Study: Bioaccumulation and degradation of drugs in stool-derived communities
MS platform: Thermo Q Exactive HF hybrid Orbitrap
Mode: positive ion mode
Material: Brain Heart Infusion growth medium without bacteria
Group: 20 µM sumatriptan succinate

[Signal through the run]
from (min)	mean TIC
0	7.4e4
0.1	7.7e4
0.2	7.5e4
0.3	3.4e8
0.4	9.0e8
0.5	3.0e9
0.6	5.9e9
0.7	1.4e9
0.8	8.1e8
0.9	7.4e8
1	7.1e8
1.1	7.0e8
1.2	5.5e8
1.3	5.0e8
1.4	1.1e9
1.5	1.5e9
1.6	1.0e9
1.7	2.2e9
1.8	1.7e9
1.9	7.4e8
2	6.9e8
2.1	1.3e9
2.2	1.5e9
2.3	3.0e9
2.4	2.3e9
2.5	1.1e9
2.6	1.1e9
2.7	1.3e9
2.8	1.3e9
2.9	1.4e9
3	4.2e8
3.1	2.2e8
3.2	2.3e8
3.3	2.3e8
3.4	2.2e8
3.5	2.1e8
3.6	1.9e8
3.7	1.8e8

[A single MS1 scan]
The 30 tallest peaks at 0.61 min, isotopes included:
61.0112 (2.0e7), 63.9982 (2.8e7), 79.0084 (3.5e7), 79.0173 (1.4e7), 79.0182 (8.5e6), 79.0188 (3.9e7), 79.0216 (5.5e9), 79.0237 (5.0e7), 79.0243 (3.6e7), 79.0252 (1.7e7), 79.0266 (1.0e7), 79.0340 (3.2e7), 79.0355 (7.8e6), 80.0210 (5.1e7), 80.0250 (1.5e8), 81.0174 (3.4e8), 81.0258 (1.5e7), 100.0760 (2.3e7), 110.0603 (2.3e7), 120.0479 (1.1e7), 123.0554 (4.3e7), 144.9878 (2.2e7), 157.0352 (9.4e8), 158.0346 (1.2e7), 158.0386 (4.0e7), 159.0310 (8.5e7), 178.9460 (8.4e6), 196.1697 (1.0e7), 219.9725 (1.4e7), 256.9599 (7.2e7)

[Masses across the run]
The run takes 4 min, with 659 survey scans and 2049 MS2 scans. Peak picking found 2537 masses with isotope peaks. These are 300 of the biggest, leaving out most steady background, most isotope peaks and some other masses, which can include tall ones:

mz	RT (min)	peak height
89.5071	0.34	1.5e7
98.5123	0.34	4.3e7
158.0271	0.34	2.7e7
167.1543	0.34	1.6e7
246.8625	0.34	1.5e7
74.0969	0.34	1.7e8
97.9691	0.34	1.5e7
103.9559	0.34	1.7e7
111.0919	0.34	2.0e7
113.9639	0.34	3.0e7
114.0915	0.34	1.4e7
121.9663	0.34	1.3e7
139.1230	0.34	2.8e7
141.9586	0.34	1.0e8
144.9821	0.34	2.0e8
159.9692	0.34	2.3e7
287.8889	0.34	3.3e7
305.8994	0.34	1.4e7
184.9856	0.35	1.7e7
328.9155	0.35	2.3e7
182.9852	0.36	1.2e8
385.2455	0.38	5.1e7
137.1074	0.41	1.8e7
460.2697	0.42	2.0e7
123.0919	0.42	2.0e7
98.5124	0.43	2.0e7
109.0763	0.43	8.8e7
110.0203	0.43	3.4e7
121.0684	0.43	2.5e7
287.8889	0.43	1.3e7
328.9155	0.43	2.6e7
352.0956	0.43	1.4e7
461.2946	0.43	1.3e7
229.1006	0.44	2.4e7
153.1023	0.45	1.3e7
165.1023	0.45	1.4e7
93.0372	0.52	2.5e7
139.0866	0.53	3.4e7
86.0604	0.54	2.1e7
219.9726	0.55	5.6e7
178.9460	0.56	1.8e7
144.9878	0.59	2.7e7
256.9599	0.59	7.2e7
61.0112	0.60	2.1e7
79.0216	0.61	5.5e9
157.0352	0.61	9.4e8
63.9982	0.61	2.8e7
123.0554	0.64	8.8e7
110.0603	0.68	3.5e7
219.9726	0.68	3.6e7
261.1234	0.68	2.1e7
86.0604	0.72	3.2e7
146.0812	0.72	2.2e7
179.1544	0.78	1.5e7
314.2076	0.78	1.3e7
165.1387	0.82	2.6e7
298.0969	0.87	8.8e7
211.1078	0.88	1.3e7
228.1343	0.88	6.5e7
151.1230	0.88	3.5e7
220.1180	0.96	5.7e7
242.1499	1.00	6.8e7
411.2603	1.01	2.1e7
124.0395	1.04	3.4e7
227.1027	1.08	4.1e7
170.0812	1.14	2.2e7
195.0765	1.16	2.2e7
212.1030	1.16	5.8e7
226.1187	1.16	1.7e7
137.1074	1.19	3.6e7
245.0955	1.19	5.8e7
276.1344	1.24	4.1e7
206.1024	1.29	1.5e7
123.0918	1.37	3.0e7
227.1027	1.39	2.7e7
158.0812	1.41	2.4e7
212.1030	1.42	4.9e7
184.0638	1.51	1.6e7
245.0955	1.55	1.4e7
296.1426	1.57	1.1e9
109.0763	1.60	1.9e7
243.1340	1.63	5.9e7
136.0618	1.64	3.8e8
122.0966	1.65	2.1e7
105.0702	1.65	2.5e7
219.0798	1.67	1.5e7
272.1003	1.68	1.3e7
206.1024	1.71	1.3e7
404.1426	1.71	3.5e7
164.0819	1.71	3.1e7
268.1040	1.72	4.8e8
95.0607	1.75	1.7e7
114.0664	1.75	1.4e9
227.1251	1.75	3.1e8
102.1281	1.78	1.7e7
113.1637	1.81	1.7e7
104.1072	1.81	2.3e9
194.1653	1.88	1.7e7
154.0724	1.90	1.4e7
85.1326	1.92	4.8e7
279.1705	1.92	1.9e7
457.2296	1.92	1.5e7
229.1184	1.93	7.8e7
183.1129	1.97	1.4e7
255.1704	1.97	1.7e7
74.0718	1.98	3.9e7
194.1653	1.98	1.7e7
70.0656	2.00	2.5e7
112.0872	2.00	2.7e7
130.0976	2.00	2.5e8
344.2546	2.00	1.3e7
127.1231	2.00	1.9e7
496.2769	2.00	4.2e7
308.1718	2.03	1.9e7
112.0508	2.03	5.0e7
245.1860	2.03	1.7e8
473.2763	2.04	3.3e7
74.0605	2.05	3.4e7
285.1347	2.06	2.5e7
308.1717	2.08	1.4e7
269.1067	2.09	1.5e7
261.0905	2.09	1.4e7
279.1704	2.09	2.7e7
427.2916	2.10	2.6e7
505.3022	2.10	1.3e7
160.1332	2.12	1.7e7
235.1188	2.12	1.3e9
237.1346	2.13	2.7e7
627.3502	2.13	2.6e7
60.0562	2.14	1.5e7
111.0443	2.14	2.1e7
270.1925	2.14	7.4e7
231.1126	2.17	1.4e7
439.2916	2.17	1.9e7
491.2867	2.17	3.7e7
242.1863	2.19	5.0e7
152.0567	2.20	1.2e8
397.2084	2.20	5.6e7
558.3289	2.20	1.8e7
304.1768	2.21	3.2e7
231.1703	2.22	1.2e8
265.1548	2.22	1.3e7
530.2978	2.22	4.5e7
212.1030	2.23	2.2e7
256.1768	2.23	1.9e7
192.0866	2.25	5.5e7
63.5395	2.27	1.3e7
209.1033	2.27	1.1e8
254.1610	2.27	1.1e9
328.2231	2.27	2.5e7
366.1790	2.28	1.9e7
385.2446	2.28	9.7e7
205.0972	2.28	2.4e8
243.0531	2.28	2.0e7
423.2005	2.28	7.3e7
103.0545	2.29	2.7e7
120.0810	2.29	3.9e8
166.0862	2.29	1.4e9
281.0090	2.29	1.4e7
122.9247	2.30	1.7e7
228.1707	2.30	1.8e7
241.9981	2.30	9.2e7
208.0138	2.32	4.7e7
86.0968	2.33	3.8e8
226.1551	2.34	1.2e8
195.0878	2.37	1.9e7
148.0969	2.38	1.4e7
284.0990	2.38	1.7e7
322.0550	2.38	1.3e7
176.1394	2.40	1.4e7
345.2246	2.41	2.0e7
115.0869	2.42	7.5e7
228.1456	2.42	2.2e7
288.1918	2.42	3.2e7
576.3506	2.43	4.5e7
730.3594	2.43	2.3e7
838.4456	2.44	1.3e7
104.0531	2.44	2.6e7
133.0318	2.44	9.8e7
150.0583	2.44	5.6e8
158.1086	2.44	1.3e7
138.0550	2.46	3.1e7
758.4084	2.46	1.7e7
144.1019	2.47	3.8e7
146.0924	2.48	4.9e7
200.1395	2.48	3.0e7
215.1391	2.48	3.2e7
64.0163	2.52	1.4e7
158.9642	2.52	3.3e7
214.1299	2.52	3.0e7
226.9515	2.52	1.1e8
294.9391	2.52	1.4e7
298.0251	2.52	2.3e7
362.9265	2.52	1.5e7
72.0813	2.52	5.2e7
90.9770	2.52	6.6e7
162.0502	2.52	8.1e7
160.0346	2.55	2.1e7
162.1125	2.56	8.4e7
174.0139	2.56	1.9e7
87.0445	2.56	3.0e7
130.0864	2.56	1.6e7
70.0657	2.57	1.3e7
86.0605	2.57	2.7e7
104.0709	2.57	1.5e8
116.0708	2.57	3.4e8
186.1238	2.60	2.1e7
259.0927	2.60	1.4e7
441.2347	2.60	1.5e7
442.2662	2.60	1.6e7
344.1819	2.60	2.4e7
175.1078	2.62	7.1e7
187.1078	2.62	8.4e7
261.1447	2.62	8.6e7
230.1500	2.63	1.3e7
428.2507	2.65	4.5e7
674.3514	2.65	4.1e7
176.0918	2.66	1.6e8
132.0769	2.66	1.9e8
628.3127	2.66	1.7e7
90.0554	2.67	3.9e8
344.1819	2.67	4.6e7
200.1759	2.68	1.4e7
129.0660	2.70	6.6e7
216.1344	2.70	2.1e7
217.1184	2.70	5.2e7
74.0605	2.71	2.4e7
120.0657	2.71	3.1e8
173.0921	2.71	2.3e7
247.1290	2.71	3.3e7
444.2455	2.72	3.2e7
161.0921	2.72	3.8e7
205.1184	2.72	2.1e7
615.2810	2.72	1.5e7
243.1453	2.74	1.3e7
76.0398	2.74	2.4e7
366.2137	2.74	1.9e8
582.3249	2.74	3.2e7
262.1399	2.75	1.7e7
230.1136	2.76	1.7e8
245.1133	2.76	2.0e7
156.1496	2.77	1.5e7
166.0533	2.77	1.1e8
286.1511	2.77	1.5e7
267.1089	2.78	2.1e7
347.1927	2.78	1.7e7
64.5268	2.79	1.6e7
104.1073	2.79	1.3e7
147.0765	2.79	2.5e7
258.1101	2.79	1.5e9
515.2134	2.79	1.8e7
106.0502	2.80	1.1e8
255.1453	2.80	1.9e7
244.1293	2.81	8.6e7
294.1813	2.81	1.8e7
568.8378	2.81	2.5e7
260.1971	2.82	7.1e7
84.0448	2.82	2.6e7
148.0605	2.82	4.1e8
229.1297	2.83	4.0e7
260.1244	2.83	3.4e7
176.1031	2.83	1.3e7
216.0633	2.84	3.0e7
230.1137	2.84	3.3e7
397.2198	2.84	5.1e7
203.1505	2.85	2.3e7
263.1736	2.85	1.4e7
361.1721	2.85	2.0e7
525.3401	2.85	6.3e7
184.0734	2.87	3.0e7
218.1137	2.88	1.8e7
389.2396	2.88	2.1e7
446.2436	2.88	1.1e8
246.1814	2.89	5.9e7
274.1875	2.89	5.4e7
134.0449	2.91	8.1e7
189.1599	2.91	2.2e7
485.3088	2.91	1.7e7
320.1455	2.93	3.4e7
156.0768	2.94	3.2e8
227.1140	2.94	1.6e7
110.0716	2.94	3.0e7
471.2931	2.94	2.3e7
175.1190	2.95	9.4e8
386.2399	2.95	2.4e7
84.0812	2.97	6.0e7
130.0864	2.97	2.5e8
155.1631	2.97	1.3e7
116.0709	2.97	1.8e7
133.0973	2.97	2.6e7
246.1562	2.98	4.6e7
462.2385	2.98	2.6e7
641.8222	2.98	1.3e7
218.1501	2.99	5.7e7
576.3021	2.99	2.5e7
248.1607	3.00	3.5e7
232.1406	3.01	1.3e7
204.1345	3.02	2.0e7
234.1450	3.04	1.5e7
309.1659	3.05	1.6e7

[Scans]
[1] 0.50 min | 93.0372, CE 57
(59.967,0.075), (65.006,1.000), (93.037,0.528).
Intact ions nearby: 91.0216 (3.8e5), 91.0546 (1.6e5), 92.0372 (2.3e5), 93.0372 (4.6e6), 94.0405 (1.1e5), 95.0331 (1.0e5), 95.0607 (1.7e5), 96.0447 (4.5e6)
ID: Tentatively 1-methylsulfinylethane, CCS(C)=O (C3H8OS, [M+H]+).
Ranked candidates for C3H8OS [M+H]+:
  0.51 1-methylsulfinylethane, CCS(C)=O
  0.49 other
Peak formulas, by exact mass:
  m/z 65.006 CH5OS+ (loss of C2H4)
  m/z 93.037 C3H9OS+ precursor

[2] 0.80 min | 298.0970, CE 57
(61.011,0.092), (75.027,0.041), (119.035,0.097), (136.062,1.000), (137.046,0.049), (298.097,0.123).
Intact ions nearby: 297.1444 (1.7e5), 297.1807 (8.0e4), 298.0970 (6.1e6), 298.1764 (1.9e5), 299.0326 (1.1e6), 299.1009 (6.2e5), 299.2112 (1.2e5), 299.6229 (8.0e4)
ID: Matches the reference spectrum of 5'-methylthioadenosine. Formula C11H15N5O3S, ion [M+H]+, structure CSCC1OC(n2cnc3c(N)ncnc32)C(O)C1O. Compound class: Nucleosides, nucleotides, and analogues / 5-deoxyribonucleosides.
Peak formulas, by exact mass:
  m/z 61.011 C2H5S+
  m/z 75.027 C3H7S+
  m/z 119.035 C5H3N4+
  m/z 136.062 C5H6N5+ protonated adenine
  m/z 137.046 C5H5N4O+
  m/z 298.097 C11H16N5O3S+ precursor

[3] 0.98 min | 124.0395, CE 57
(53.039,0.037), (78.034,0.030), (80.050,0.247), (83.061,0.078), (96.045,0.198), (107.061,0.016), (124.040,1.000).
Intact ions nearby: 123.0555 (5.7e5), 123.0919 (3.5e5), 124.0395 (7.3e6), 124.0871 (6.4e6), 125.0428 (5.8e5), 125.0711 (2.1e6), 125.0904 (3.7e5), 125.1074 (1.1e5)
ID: Neutral formula C6H5NO2 ([M+H]+); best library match nicotinic acid, SMILES O=C(O)c1cccnc1. The isomer Isonicotinic acid (O=C(O)c1ccncc1) fits about as well. Belongs to Pyridines and derivatives.
Peak formulas, by exact mass:
  m/z 53.039 C4H5+ (loss of C2HNO2)
  m/z 78.034 C5H4N+ (loss of CH2O2)
  m/z 80.050 C5H6N+ (loss of CO2)
  m/z 96.045 C5H6NO+ (loss of CO)
  m/z 124.040 C6H6NO2+ precursor

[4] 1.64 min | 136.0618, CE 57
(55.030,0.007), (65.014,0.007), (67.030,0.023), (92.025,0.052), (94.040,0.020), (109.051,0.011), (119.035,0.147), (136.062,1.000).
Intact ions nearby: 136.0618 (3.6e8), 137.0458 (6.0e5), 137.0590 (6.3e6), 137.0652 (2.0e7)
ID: [M+H]+, C5H5N5, Nc1nc[nH]c2ncnc1-2, Adenine [level 2]. Belongs to Organoheterocyclic compounds / Imidazopyrimidines.
Peak formulas, by exact mass:
  m/z 55.030 C2H3N2+ (loss of C3H3N3)
  m/z 65.014 C3HN2+ (loss of C2H5N3)
  m/z 67.030 C3H3N2+ (loss of C2H3N3)
  m/z 92.025 C4H2N3+ (loss of CH4N2)
  m/z 94.040 C4H4N3+ (loss of CH2N2)
  m/z 109.051 C4H5N4+ (loss of HCN)
  m/z 119.035 C5H3N4+ (loss of NH3)
  m/z 136.062 C5H6N5+ precursor

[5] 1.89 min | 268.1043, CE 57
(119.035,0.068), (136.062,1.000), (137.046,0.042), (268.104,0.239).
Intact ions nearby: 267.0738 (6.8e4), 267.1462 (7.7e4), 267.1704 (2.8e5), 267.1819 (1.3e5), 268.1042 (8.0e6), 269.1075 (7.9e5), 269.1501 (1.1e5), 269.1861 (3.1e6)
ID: Putatively Adenosine (C10H13N5O4, [M+H]+): O1C(CO)C(O)C(O)C1n1cnc2c(N)ncnc21. (Nucleosides, nucleotides, and analogues > Purine nucleosides).
Peak formulas, by exact mass:
  m/z 119.035 C5H3N4+
  m/z 136.062 C5H6N5+ protonated adenine
  m/z 137.046 C5H5N4O+
  m/z 268.104 C10H14N5O4+ precursor

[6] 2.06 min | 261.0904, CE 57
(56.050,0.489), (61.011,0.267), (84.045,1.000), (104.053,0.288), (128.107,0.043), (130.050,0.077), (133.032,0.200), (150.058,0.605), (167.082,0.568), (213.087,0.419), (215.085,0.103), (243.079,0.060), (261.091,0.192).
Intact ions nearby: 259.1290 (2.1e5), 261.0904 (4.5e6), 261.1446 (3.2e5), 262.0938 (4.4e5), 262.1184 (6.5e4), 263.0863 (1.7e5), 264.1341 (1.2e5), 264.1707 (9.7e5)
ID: Formula C10H16N2O4S, ion [M+H]+. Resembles PyroGlu-Met (CSCCC(NC(=O)C1CCC(=O)N1)C(=O)O) but not peak for peak; possibly an isomer. (Carboxylic acids and derivatives).
Peak formulas, by exact mass:
  m/z 84.045 C4H6NO+
  m/z 104.053 C4H10NS+
  m/z 130.050 C5H8NO3+
  m/z 133.032 C5H9O2S+
  m/z 150.058 C5H12NO2S+
  m/z 167.082 C8H11N2O2+ (loss of C2H6O2S)
  m/z 213.087 C9H13N2O4+ (loss of CH4S)
  m/z 215.085 C9H15N2O2S+ (loss of CH2O2)
  m/z 261.091 C10H17N2O4S+ precursor

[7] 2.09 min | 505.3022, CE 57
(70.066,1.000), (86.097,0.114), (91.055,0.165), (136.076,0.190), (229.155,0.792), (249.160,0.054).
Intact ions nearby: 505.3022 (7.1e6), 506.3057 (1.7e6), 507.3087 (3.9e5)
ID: Tentatively CCC(C)C(NC(=O)C1CCCN1C(=O)C(NC(=O)C(N)Cc1ccc(O)cc1)C(C)CC)C(=O)O or a related isomer (C26H40N4O6, [M+H]+).
Peak formulas, by exact mass:
  m/z 70.066 C4H8N+
  m/z 86.097 C5H12N+
  m/z 91.055 C7H7+
  m/z 136.076 C8H10NO+
  m/z 229.155 C11H21N2O3+
  m/z 249.160 C14H21N2O2+

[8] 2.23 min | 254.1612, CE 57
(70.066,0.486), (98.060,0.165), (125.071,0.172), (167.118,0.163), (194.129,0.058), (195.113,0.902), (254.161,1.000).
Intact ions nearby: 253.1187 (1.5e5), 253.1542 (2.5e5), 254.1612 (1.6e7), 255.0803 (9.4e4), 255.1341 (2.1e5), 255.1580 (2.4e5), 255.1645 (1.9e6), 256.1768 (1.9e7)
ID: Tentatively Verpacamide A, NC(N)=NCCCC1NC(=O)C2CCCN2C1=O or a related isomer (C11H19N5O2, [M+H]+). Likely class: Carboxylic acids and derivatives.
Peak formulas, by exact mass:
  m/z 70.066 C4H8N+
  m/z 98.060 C5H8NO+
  m/z 125.071 C6H9N2O+
  m/z 167.118 C9H15N2O+ (loss of C2H5N3O)
  m/z 194.129 C10H16N3O+ (loss of CH4N2O)
  m/z 195.113 C10H15N2O2+ (loss of CH5N3)
  m/z 254.161 C11H20N5O2+ precursor

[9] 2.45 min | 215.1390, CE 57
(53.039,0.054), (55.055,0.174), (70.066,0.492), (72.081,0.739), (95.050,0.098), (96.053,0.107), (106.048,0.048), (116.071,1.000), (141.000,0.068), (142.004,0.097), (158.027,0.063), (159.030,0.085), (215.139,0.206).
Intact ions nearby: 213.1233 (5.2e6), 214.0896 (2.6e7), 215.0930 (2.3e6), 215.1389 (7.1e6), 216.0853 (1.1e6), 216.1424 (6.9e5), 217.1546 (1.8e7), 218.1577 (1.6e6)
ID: Level 3: C10H18N2O3 | [M+H]+ | Valylproline or isomer | CC(C)C(N)C(=O)N1CCCC1C(=O)O. Compound class: Carboxylic acids and derivatives.
Peak formulas, by exact mass:
  m/z 55.055 C4H7+
  m/z 70.066 C4H8N+
  m/z 72.081 C4H10N+
  m/z 116.071 C5H10NO2+ (loss of C5H9NO)
  m/z 215.139 C10H19N2O3+ precursor

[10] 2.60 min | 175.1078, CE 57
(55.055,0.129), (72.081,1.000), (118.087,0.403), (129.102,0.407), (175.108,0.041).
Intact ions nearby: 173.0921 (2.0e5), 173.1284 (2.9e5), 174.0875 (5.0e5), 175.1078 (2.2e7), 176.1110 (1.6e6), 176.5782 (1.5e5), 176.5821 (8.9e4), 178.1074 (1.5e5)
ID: Neutral formula C7H14N2O3 ([M+H]+); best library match Gly-Val, SMILES C(=O)(O)C(N=C(O)CN)C(C)C. Class: Carboxylic acids and derivatives.
Peak formulas, by exact mass:
  m/z 55.055 C4H7+
  m/z 72.081 C4H10N+ valine immonium
  m/z 118.087 C5H12NO2+ (loss of C2H3NO)
  m/z 129.102 C6H13N2O+ (loss of CH2O2)
  m/z 175.108 C7H15N2O3+ precursor

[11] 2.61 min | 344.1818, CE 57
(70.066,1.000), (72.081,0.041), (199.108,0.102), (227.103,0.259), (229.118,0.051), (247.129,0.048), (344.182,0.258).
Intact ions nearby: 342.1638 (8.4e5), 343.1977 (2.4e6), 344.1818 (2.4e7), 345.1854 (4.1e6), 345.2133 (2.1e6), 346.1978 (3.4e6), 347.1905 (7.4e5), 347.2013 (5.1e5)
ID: [M+H]+ of C15H25N3O6; probably Pro-Glu-Val, CC(C)C(NC(=O)C(CCC(=O)O)NC(=O)C1CCCN1)C(=O)O or a near isomer. Likely class: Carboxylic acids and derivatives.
Peak formulas, by exact mass:
  m/z 70.066 C4H8N+
  m/z 72.081 C4H10N+
  m/z 199.108 C9H15N2O3+
  m/z 227.103 C10H15N2O4+
  m/z 229.118 C10H17N2O4+
  m/z 247.129 C10H19N2O5+ (loss of C5H7NO)
  m/z 344.182 C15H26N3O6+ precursor

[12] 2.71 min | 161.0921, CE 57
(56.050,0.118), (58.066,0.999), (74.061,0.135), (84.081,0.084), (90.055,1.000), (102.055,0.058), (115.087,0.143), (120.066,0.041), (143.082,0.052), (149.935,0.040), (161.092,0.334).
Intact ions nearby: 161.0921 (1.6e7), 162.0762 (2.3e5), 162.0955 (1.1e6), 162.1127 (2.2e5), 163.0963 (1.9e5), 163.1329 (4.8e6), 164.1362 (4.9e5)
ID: [M+H]+ of C6H12N2O3; probably alanyl-L-alanine, CC(N)C(=O)NC(C)C(=O)O or a near isomer. Likely class: Carboxylic acids and derivatives.
Peak formulas, by exact mass:
  m/z 56.050 C3H6N+
  m/z 58.066 C3H8N+
  m/z 74.061 C3H8NO+ (loss of C3H5NO2)
  m/z 84.081 C5H10N+ (loss of CH3NO3)
  m/z 90.055 C3H8NO2+ (loss of C3H5NO)
  m/z 102.055 C4H8NO2+ (loss of C2H5NO)
  m/z 115.087 C5H11N2O+ (loss of CH2O2)
  m/z 120.066 C4H10NO3+ (loss of C2H3N)
  m/z 143.082 C6H11N2O2+ (loss of H2O)
  m/z 161.092 C6H13N2O3+ precursor

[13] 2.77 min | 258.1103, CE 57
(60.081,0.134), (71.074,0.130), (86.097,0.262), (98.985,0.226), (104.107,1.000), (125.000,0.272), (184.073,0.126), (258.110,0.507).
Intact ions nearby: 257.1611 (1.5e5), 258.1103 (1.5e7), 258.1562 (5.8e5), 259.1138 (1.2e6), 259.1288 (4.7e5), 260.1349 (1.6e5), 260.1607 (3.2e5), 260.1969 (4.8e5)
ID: C8H20NO6P, seen as [M+H]+. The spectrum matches Glycero-3-phosphocholine, [N+](C)(C)(C)CCOP(=O)([O-])OCC(O)CO (MSI level 2). Belongs to Lipids and lipid-like molecules > Glycerophospholipids.
Peak formulas, by exact mass:
  m/z 60.081 C3H10N+
  m/z 86.097 C5H12N+
  m/z 98.985 H4O4P+
  m/z 104.107 C5H14NO+
  m/z 125.000 C2H6O4P+
  m/z 184.073 C5H15NO4P+ (loss of C3H6O2)
  m/z 258.110 C8H21NO6P+ precursor

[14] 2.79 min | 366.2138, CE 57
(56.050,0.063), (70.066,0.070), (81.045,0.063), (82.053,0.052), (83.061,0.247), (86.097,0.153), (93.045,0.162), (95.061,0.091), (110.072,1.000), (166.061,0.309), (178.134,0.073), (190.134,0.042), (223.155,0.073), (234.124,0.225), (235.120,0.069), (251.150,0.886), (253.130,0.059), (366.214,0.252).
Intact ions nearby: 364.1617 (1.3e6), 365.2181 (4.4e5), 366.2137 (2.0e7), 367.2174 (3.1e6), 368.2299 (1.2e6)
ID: Tentatively CC(C)CC(N)C(=O)NC(Cc1cnc[nH]1)C(=O)N1CCCC1C(=O)O or a related isomer (C17H27N5O4, [M+H]+).
Ranked candidates for C17H27N5O4 [M+H]+:
  0.39 CC(C)CC(N)C(=O)NC(Cc1cnc[nH]1)C(=O)N1CCCC1C(=O)O
  0.17 CCC(C)C(N)C(=O)NC(Cc1cnc[nH]1)C(=O)N1CCCC1C(=O)O
  0.44 other
Peak formulas, by exact mass:
  m/z 56.050 C3H6N+
  m/z 70.066 C4H8N+
  m/z 81.045 C4H5N2+
  m/z 83.061 C4H7N2+
  m/z 86.097 C5H12N+
  m/z 93.045 C5H5N2+
  m/z 95.061 C5H7N2+
  m/z 110.072 C5H8N3+
  m/z 166.061 C7H8N3O2+
  m/z 178.134 C10H16N3+
  m/z 190.134 C11H16N3+
  m/z 234.124 C12H16N3O2+
  m/z 235.120 C11H15N4O2+
  m/z 251.150 C12H19N4O2+
  m/z 253.130 C11H17N4O3+
  m/z 366.214 C17H28N5O4+ precursor

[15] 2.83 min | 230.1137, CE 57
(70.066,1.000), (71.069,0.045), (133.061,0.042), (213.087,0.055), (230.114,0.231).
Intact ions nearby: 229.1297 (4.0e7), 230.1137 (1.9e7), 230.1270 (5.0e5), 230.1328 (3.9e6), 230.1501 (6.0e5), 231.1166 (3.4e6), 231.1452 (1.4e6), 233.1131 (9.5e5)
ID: Tentatively prolylasparagine, NC(=O)CC(NC(=O)C1CCCN1)C(=O)O or a related isomer (C9H15N3O4, [M+H]+). Likely class: Peptidomimetics.
Peak formulas, by exact mass:
  m/z 70.066 C4H8N+
  m/z 133.061 C4H9N2O3+ (loss of C5H7NO)
  m/z 213.087 C9H13N2O4+ (loss of NH3)
  m/z 230.114 C9H16N3O4+ precursor

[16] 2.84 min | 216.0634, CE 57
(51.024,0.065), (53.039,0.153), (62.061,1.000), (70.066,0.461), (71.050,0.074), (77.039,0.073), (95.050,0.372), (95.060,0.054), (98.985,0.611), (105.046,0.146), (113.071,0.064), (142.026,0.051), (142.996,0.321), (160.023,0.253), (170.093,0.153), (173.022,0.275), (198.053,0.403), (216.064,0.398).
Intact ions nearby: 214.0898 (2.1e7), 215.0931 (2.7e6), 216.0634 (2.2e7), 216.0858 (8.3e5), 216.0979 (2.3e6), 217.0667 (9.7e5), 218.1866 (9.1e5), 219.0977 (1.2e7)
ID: [M+H]+ of C5H14NO6P, probably glycerol-3-phosphoethanolamine, NCCOP(=O)(O)OCC(O)CO.
Ranked candidates for C5H14NO6P [M+H]+:
  0.87 glycerol-3-phosphoethanolamine, NCCOP(=O)(O)OCC(O)CO
  0.13 other
Peak formulas, by exact mass:
  m/z 51.024 C4H3+
  m/z 53.039 C4H5+
  m/z 62.061 C2H8NO+
  m/z 70.066 C4H8N+
  m/z 71.050 C4H7O+
  m/z 98.985 H4O4P+
  m/z 142.026 C2H9NO4P+ (loss of C3H6O2)
  m/z 173.022 C3H10O6P+ (loss of C2H5N)
  m/z 198.053 C5H13NO5P+ (loss of H2O)
  m/z 216.064 C5H15NO6P+ precursor

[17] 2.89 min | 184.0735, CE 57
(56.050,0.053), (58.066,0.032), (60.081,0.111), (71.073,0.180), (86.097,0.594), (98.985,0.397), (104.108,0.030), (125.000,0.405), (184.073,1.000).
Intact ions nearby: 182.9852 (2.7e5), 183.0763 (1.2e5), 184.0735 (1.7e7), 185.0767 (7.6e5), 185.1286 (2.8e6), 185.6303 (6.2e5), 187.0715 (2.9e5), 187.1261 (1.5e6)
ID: [M]+, C5H15NO4P, C[N+](C)(C)CCOP(=O)(O)O, Phosphocholine [level 2]. Belongs to Organic nitrogen compounds > Organonitrogen compounds.
Peak formulas, by exact mass:
  m/z 56.050 C3H6N+
  m/z 58.066 C3H8N+ dimethyliminium
  m/z 60.081 C3H10N+ protonated trimethylamine
  m/z 86.097 C5H12N+ (loss of H3PO4)
  m/z 98.985 H4O4P+ (loss of C5H11N)
  m/z 104.108 C5H14NO+ choline
  m/z 125.000 C2H6O4P+ (loss of C3H9N)
  m/z 184.073 C5H15NO4P+ precursor

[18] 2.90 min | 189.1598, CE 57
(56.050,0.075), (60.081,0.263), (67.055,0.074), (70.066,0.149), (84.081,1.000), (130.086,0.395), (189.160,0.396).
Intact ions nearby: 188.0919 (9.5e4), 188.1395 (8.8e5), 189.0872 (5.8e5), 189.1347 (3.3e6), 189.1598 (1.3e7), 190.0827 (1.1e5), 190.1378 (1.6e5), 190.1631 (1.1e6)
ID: Nepsilon,nepsilon,nepsilon-trimethyllysine, C9H20N2O2, [M+H]+, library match (level 2). SMILES C[N+](C)(C)CCCCC(N)C(=O)[O-]. Class: Organic acids and derivatives / Carboxylic acids and derivatives.
Peak formulas, by exact mass:
  m/z 56.050 C3H6N+
  m/z 60.081 C3H10N+ protonated trimethylamine
  m/z 67.055 C5H7+
  m/z 84.081 C5H10N+
  m/z 130.086 C6H12NO2+ (loss of C3H9N)
  m/z 189.160 C9H21N2O2+ precursor

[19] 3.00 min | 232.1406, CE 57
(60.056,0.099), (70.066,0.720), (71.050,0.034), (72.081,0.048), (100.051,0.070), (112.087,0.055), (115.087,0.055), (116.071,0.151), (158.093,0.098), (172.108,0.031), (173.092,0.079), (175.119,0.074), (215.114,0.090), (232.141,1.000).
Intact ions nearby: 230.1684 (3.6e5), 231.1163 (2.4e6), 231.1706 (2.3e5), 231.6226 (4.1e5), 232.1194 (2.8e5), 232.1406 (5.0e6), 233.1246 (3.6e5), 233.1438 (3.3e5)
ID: Tentatively Gly-Arg, N=C(N)NCCCC(NC(=O)CN)C(=O)O or a related isomer (C8H17N5O3, [M+H]+). Likely class: Carboxylic acids and derivatives.
Peak formulas, by exact mass:
  m/z 70.066 C4H8N+
  m/z 71.050 C4H7O+
  m/z 72.081 C4H10N+
  m/z 100.051 C3H6N3O+
  m/z 112.087 C5H10N3+
  m/z 115.087 C5H11N2O+
  m/z 116.071 C5H10NO2+
  m/z 158.093 C6H12N3O2+ (loss of C2H6N2O)
  m/z 172.108 C7H14N3O2+ (loss of CH4N2O)
  m/z 173.092 C7H13N2O3+ (loss of CH5N3)
  m/z 175.119 C6H15N4O2+ (loss of C2H3NO)
  m/z 215.114 C8H15N4O3+ (loss of NH3)
  m/z 232.141 C8H18N5O3+ precursor

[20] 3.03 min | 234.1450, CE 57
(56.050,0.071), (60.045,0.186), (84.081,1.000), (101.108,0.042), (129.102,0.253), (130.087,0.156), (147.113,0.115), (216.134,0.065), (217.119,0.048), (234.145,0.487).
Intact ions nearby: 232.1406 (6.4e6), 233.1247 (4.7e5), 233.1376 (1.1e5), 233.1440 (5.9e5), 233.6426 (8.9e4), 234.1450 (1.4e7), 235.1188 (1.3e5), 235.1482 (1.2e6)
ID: [M+H]+ of C9H19N3O4; probably Seryl-lysine, NCCCCC(NC(=O)C(N)CO)C(=O)O or a near isomer. Likely class: Carboxylic acids and derivatives.
Peak formulas, by exact mass:
  m/z 56.050 C3H6N+
  m/z 60.045 C2H6NO+
  m/z 84.081 C5H10N+
  m/z 101.108 C5H13N2+
  m/z 129.102 C6H13N2O+
  m/z 130.087 C6H12NO2+
  m/z 147.113 C6H15N2O2+ (loss of C3H5NO2)
  m/z 216.134 C9H18N3O3+ (loss of H2O)
  m/z 217.119 C9H17N2O4+ (loss of NH3)
  m/z 234.145 C9H20N3O4+ precursor

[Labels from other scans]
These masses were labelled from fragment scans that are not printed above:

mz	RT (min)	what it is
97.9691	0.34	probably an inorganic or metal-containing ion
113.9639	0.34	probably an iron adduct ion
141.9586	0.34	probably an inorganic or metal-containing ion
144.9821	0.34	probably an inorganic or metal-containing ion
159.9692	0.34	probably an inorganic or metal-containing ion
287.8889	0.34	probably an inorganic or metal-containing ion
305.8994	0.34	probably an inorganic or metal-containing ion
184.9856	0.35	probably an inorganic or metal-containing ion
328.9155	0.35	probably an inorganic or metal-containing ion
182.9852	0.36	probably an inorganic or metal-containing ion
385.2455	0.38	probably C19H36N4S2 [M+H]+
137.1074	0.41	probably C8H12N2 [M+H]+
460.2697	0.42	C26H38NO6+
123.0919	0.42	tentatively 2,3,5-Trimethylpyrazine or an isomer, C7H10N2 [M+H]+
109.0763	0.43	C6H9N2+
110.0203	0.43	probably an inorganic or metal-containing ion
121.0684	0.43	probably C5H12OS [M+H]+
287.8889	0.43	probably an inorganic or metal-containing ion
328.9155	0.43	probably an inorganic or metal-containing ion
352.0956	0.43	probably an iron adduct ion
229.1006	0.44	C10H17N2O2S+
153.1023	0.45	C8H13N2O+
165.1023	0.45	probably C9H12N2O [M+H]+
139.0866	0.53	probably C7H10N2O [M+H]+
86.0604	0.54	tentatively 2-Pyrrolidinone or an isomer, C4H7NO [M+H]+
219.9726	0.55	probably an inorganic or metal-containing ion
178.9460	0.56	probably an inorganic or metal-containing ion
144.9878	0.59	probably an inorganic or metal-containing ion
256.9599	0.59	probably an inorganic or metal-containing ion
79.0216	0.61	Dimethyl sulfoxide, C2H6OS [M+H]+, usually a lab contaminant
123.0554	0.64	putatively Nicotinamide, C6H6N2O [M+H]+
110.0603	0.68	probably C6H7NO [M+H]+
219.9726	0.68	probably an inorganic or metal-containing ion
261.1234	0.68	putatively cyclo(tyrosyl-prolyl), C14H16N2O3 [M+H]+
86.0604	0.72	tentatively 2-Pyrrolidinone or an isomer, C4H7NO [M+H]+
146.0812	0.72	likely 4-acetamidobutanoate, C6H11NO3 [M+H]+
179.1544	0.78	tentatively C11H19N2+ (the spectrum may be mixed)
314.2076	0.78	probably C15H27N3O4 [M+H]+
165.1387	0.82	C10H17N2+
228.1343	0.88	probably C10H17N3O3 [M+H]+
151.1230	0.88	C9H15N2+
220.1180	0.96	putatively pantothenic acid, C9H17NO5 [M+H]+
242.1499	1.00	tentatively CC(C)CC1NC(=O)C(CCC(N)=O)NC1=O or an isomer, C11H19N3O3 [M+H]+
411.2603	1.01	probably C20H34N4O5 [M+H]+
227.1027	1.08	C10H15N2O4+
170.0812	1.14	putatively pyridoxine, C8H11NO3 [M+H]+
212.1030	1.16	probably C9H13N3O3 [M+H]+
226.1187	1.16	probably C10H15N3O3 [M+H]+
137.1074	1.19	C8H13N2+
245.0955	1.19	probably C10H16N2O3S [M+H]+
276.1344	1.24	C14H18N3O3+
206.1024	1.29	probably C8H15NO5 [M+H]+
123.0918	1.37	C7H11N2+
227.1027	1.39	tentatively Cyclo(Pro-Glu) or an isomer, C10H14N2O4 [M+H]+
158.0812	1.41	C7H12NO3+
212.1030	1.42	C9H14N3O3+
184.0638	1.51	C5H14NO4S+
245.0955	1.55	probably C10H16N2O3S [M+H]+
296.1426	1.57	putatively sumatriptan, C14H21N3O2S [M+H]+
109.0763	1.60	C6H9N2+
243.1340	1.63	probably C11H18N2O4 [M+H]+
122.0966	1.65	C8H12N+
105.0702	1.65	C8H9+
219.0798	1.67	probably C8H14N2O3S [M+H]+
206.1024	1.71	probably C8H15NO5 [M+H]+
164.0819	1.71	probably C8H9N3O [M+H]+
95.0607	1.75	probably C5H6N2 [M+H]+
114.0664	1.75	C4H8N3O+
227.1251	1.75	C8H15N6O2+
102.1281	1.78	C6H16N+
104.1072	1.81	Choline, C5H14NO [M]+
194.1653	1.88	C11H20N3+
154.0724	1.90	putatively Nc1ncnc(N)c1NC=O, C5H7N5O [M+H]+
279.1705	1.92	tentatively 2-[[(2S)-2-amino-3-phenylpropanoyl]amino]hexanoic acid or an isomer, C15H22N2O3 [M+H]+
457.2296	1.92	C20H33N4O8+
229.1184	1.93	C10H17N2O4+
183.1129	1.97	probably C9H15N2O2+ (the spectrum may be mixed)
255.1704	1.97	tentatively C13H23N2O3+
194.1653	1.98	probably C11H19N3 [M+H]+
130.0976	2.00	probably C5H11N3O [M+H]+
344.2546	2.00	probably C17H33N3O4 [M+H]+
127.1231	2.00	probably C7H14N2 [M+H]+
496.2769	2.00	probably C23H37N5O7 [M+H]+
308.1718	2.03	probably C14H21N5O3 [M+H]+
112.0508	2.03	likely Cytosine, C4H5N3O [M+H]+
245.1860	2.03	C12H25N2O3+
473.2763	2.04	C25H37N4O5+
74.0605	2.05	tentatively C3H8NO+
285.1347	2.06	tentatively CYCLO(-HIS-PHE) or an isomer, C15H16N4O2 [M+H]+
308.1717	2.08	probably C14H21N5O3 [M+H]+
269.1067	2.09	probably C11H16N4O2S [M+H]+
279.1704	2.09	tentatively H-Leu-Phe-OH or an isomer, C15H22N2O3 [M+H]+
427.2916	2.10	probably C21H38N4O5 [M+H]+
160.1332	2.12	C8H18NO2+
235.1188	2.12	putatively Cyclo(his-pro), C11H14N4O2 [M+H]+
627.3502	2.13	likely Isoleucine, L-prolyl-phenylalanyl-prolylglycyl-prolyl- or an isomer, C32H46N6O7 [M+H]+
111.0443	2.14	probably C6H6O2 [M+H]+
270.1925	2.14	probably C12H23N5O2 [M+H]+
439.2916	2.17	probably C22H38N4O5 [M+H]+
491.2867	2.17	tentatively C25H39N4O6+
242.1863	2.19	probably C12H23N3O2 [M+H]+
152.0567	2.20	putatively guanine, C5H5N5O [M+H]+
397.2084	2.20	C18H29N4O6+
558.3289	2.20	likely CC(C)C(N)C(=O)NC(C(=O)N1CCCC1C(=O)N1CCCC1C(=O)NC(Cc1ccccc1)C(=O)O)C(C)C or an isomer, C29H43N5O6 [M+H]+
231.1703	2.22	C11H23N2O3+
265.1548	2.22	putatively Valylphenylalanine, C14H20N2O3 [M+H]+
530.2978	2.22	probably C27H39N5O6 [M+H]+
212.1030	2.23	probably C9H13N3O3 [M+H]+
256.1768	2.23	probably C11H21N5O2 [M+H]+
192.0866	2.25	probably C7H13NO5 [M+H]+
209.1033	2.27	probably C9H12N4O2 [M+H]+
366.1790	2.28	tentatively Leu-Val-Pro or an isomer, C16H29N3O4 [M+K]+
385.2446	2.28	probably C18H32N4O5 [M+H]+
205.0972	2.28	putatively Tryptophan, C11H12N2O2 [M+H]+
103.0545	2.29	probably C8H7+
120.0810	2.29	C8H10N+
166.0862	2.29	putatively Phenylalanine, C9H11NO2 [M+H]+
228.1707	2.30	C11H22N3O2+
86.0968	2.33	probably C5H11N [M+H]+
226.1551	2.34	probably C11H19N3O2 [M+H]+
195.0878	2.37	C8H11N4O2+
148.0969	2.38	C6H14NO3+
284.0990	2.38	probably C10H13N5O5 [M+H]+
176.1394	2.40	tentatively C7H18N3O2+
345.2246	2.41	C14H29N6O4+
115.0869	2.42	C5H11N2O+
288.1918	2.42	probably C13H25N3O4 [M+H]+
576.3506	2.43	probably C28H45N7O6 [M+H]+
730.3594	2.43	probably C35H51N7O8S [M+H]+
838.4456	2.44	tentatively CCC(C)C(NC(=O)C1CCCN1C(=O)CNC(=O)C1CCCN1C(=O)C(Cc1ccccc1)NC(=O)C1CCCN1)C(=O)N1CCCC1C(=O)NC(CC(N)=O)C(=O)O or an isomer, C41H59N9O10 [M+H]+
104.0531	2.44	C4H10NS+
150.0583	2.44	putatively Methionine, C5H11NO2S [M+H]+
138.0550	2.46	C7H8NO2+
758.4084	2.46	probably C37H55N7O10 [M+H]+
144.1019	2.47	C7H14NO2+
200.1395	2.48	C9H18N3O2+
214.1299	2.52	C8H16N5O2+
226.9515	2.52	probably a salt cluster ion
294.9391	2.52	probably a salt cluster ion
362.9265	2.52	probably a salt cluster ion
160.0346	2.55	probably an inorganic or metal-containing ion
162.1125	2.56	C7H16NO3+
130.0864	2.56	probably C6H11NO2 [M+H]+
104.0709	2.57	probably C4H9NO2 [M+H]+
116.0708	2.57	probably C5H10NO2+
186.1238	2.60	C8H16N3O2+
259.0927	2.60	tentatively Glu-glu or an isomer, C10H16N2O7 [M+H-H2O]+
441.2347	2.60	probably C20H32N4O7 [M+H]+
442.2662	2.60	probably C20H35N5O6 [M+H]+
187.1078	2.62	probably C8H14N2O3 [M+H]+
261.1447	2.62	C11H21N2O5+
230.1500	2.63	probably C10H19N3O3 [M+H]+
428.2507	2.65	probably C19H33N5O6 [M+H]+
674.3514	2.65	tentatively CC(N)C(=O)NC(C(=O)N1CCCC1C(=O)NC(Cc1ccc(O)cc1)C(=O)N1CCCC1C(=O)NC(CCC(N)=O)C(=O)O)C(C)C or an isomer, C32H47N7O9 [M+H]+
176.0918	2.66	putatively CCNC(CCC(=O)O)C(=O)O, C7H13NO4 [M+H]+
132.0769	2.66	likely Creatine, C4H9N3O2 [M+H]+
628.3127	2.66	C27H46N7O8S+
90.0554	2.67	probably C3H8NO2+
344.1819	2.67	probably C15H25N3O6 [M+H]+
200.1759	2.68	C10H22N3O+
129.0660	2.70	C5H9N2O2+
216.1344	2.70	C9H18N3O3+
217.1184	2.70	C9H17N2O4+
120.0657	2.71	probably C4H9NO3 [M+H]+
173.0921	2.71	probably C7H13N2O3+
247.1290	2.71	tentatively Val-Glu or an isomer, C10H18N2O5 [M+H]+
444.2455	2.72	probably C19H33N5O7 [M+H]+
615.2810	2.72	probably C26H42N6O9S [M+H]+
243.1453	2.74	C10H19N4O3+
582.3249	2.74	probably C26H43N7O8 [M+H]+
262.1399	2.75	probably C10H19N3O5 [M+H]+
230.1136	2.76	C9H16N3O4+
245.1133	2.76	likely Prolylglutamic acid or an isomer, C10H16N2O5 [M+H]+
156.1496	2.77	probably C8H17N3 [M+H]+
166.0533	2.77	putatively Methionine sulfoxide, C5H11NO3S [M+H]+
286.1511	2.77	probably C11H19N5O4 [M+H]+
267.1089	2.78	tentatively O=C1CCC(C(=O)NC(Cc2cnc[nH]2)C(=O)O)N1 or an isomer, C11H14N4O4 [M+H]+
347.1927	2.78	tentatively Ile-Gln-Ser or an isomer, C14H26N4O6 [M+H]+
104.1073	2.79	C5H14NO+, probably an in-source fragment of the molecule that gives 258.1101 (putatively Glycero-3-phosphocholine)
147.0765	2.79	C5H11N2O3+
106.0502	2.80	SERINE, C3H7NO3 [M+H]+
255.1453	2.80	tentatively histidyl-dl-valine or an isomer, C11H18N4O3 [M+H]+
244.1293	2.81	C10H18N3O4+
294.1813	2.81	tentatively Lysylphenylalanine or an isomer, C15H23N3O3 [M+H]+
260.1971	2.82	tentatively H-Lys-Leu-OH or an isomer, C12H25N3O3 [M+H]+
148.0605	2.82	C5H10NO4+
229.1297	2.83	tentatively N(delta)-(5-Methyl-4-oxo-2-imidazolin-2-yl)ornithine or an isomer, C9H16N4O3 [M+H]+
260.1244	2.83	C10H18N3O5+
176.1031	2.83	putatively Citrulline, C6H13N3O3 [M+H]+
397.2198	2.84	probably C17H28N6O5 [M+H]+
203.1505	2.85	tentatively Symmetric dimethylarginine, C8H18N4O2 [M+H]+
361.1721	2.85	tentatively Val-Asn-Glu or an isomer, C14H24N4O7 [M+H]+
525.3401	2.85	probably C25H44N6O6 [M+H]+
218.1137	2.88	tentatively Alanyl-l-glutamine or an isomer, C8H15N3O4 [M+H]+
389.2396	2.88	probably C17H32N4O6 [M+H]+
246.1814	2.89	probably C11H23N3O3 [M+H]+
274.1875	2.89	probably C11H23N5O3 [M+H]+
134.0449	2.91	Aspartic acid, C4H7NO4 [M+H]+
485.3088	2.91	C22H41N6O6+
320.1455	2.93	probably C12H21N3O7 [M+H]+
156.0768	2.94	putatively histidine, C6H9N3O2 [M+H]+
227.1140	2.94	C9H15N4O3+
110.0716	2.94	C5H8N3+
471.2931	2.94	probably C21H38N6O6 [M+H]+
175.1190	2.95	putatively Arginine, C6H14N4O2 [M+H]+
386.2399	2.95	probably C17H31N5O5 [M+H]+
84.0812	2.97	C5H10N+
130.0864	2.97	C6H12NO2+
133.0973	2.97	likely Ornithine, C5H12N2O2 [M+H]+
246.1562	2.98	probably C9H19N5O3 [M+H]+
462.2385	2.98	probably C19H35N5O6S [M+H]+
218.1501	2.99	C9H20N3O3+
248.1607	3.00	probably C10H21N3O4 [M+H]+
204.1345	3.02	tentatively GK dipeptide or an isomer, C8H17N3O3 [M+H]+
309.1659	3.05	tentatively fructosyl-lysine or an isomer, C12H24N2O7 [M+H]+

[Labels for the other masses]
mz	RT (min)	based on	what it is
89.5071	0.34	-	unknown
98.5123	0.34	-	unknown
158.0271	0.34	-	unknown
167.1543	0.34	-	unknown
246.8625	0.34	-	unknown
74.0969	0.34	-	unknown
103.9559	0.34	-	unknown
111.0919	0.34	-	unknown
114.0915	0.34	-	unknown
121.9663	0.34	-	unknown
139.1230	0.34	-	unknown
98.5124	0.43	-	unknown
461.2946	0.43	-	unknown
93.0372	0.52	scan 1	tentatively 1-methylsulfinylethane, C3H8OS [M+H]+
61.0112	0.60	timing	probably [M+H-H2O]+ of the molecule that gives 79.0216 (Dimethyl sulfoxide), usually a lab contaminant
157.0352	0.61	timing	probably [2M+H]+ of the molecule that gives 79.0216 (Dimethyl sulfoxide), usually a lab contaminant
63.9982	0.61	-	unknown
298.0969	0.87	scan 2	putatively 5'-methylthioadenosine, C11H15N5O3S [M+H]+
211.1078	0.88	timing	probably [M+H-NH3]+ of the molecule that gives 228.1343 (C10H17N3O3)
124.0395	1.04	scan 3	putatively nicotinic acid or an isomer, C6H5NO2 [M+H]+
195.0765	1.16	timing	probably [M+H-NH3]+ of the molecule that gives 212.1030 (C9H13N3O3)
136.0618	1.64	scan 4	putatively Adenine, C5H5N5 [M+H]+
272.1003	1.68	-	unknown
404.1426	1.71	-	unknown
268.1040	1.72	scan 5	putatively Adenosine, C10H13N5O4 [M+H]+
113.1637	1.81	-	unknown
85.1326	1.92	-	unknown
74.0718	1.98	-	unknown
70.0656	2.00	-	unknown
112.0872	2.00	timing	probably [M+H-H2O]+ of the molecule that gives 130.0976 (C5H11N3O)
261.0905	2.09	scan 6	tentatively PyroGlu-Met or an isomer, C10H16N2O4S [M+H]+
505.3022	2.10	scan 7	tentatively CCC(C)C(NC(=O)C1CCCN1C(=O)C(NC(=O)C(N)Cc1ccc(O)cc1)C(C)CC)C(=O)O or an isomer, C26H40N4O6 [M+H]+
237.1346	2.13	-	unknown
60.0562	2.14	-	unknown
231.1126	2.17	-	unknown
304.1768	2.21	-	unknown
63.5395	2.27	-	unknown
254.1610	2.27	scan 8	tentatively Verpacamide A or an isomer, C11H19N5O2 [M+H]+
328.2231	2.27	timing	probably [M+H]+ of the molecule that gives 366.1790 (tentatively Leu-Val-Pro or an isomer)
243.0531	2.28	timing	probably [M+K]+ of the molecule that gives 205.0972 (putatively Tryptophan)
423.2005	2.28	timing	probably [M+K]+ of the molecule that gives 385.2446 (C18H32N4O5)
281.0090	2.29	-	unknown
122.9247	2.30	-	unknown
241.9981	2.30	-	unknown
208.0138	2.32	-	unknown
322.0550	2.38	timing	probably [M+K]+ of the molecule that gives 284.0990 (C10H13N5O5)
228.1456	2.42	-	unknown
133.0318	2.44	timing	probably [M+H-NH3]+ of the molecule that gives 150.0583 (putatively Methionine)
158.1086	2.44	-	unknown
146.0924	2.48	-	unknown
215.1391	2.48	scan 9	tentatively Valylproline or an isomer, C10H18N2O3 [M+H]+
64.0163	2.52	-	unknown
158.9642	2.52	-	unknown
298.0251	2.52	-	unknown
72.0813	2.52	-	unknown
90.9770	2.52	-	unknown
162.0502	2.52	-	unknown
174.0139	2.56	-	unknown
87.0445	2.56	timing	probably [M+H-NH3]+ of the molecule that gives 104.0709 (C4H9NO2)
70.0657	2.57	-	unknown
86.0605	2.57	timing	probably [M+H-H2O]+ of the molecule that gives 104.0709 (C4H9NO2)
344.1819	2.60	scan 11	likely Pro-Glu-Val or an isomer, C15H25N3O6 [M+H]+
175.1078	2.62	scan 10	putatively Gly-Val, C7H14N2O3 [M+H]+
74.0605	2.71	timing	probably an in-source fragment of the molecule that gives 161.0921 (likely alanyl-L-alanine or an isomer)
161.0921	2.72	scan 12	likely alanyl-L-alanine or an isomer, C6H12N2O3 [M+H]+
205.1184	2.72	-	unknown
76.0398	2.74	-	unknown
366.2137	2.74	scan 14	tentatively CC(C)CC(N)C(=O)NC(Cc1cnc[nH]1)C(=O)N1CCCC1C(=O)O or an isomer, C17H27N5O4 [M+H]+
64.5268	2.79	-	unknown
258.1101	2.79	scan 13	putatively Glycero-3-phosphocholine, C8H20NO6P [M+H]+
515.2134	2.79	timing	probably [2M+H]+ of the molecule that gives 258.1101 (putatively Glycero-3-phosphocholine)
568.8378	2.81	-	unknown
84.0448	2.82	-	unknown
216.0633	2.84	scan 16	likely glycerol-3-phosphoethanolamine, C5H14NO6P [M+H]+
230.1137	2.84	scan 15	tentatively prolylasparagine or an isomer, C9H15N3O4 [M+H]+
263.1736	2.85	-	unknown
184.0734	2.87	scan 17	putatively Phosphocholine, C5H15NO4P [M]+
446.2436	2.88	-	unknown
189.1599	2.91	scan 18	putatively Nepsilon,nepsilon,nepsilon-trimethyllysine, C9H20N2O2 [M+H]+
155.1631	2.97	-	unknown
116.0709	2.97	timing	probably [M+H-NH3]+ of the molecule that gives 133.0973 (likely Ornithine)
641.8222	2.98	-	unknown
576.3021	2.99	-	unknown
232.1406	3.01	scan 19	tentatively Gly-Arg or an isomer, C8H17N5O3 [M+H]+
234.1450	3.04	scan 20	likely Seryl-lysine or an isomer, C9H19N3O4 [M+H]+

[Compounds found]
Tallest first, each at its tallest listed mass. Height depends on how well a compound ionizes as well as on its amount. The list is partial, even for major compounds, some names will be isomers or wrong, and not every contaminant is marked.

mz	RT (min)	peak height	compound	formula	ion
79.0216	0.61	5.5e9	Dimethyl sulfoxide, usually a lab contaminant	C2H6OS	[M+H]+
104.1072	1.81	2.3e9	Choline	C5H14NO	[M]+
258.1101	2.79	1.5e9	putatively Glycero-3-phosphocholine	C8H20NO6P	[M+H]+
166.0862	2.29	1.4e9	putatively Phenylalanine	C9H11NO2	[M+H]+
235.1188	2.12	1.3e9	putatively Cyclo(his-pro)	C11H14N4O2	[M+H]+
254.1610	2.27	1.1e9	tentatively Verpacamide A or an isomer	C11H19N5O2	[M+H]+
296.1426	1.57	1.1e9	putatively sumatriptan	C14H21N3O2S	[M+H]+
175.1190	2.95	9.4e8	putatively Arginine	C6H14N4O2	[M+H]+
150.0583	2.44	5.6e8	putatively Methionine	C5H11NO2S	[M+H]+
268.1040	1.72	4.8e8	putatively Adenosine	C10H13N5O4	[M+H]+
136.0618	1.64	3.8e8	putatively Adenine	C5H5N5	[M+H]+
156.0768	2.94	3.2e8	putatively histidine	C6H9N3O2	[M+H]+
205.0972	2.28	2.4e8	putatively Tryptophan	C11H12N2O2	[M+H]+
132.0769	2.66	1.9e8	likely Creatine	C4H9N3O2	[M+H]+
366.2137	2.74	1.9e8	tentatively CC(C)CC(N)C(=O)NC(Cc1cnc[nH]1)C(=O)N1CCCC1C(=O)O or an isomer	C17H27N5O4	[M+H]+
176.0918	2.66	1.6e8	putatively CCNC(CCC(=O)O)C(=O)O	C7H13NO4	[M+H]+
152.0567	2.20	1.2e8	putatively guanine	C5H5N5O	[M+H]+
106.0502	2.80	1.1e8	SERINE	C3H7NO3	[M+H]+
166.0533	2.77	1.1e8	putatively Methionine sulfoxide	C5H11NO3S	[M+H]+
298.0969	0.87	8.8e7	putatively 5'-methylthioadenosine	C11H15N5O3S	[M+H]+
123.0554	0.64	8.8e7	putatively Nicotinamide	C6H6N2O	[M+H]+
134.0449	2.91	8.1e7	Aspartic acid	C4H7NO4	[M+H]+
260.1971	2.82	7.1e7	tentatively H-Lys-Leu-OH or an isomer	C12H25N3O3	[M+H]+
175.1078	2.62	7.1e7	putatively Gly-Val	C7H14N2O3	[M+H]+
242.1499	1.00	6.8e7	tentatively CC(C)CC1NC(=O)C(CCC(N)=O)NC1=O or an isomer	C11H19N3O3	[M+H]+
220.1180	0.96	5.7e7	putatively pantothenic acid	C9H17NO5	[M+H]+
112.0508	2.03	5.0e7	likely Cytosine	C4H5N3O	[M+H]+
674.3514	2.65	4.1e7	tentatively CC(N)C(=O)NC(C(=O)N1CCCC1C(=O)NC(Cc1ccc(O)cc1)C(=O)N1CCCC1C(=O)NC(CCC(N)=O)C(=O)O)C(C)C or an isomer	C32H47N7O9	[M+H]+
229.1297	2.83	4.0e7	tentatively N(delta)-(5-Methyl-4-oxo-2-imidazolin-2-yl)ornithine or an isomer	C9H16N4O3	[M+H]+
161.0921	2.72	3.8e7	likely alanyl-L-alanine or an isomer	C6H12N2O3	[M+H]+
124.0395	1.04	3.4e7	putatively nicotinic acid or an isomer	C6H5NO2	[M+H]+
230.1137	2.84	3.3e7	tentatively prolylasparagine or an isomer	C9H15N3O4	[M+H]+
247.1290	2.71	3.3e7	tentatively Val-Glu or an isomer	C10H18N2O5	[M+H]+
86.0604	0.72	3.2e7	tentatively 2-Pyrrolidinone or an isomer	C4H7NO	[M+H]+
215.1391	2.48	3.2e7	tentatively Valylproline or an isomer	C10H18N2O3	[M+H]+
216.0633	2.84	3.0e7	likely glycerol-3-phosphoethanolamine	C5H14NO6P	[M+H]+
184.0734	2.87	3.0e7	putatively Phosphocholine	C5H15NO4P	[M]+
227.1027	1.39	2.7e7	tentatively Cyclo(Pro-Glu) or an isomer	C10H14N2O4	[M+H]+
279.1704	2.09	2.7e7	tentatively H-Leu-Phe-OH or an isomer	C15H22N2O3	[M+H]+
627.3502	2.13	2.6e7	likely Isoleucine, L-prolyl-phenylalanyl-prolylglycyl-prolyl- or an isomer	C32H46N6O7	[M+H]+
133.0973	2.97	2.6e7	likely Ornithine	C5H12N2O2	[M+H]+
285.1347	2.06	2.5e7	tentatively CYCLO(-HIS-PHE) or an isomer	C15H16N4O2	[M+H]+
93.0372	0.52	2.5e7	tentatively 1-methylsulfinylethane	C3H8OS	[M+H]+
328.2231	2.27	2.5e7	tentatively Leu-Val-Pro or an isomer	C16H29N3O4	probably [M+H]+
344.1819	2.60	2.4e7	likely Pro-Glu-Val or an isomer	C15H25N3O6	[M+H]+
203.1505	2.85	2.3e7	tentatively Symmetric dimethylarginine	C8H18N4O2	[M+H]+
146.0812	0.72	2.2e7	likely 4-acetamidobutanoate	C6H11NO3	[M+H]+
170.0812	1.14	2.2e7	putatively pyridoxine	C8H11NO3	[M+H]+
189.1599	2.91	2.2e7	putatively Nepsilon,nepsilon,nepsilon-trimethyllysine	C9H20N2O2	[M+H]+
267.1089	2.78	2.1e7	tentatively O=C1CCC(C(=O)NC(Cc2cnc[nH]2)C(=O)O)N1 or an isomer	C11H14N4O4	[M+H]+
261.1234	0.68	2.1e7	putatively cyclo(tyrosyl-prolyl)	C14H16N2O3	[M+H]+
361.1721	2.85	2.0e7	tentatively Val-Asn-Glu or an isomer	C14H24N4O7	[M+H]+
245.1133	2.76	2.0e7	likely Prolylglutamic acid or an isomer	C10H16N2O5	[M+H]+
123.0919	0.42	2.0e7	tentatively 2,3,5-Trimethylpyrazine or an isomer	C7H10N2	[M+H]+
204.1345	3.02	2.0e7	tentatively GK dipeptide or an isomer	C8H17N3O3	[M+H]+
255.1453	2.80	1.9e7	tentatively histidyl-dl-valine or an isomer	C11H18N4O3	[M+H]+
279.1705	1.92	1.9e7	tentatively 2-[[(2S)-2-amino-3-phenylpropanoyl]amino]hexanoic acid or an isomer	C15H22N2O3	[M+H]+
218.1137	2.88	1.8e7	tentatively Alanyl-l-glutamine or an isomer	C8H15N3O4	[M+H]+
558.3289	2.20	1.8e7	likely CC(C)C(N)C(=O)NC(C(=O)N1CCCC1C(=O)N1CCCC1C(=O)NC(Cc1ccccc1)C(=O)O)C(C)C or an isomer	C29H43N5O6	[M+H]+
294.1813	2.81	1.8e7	tentatively Lysylphenylalanine or an isomer	C15H23N3O3	[M+H]+
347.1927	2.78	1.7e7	tentatively Ile-Gln-Ser or an isomer	C14H26N4O6	[M+H]+
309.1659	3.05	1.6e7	tentatively fructosyl-lysine or an isomer	C12H24N2O7	[M+H]+
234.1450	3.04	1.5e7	likely Seryl-lysine or an isomer	C9H19N3O4	[M+H]+
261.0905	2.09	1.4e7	tentatively PyroGlu-Met or an isomer	C10H16N2O4S	[M+H]+
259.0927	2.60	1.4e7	tentatively Glu-glu or an isomer	C10H16N2O7	[M+H-H2O]+
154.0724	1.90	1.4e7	putatively Nc1ncnc(N)c1NC=O	C5H7N5O	[M+H]+
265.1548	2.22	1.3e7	putatively Valylphenylalanine	C14H20N2O3	[M+H]+
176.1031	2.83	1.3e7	putatively Citrulline	C6H13N3O3	[M+H]+
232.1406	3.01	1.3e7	tentatively Gly-Arg or an isomer	C8H17N5O3	[M+H]+
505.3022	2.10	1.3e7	tentatively CCC(C)C(NC(=O)C1CCCN1C(=O)C(NC(=O)C(N)Cc1ccc(O)cc1)C(C)CC)C(=O)O or an isomer	C26H40N4O6	[M+H]+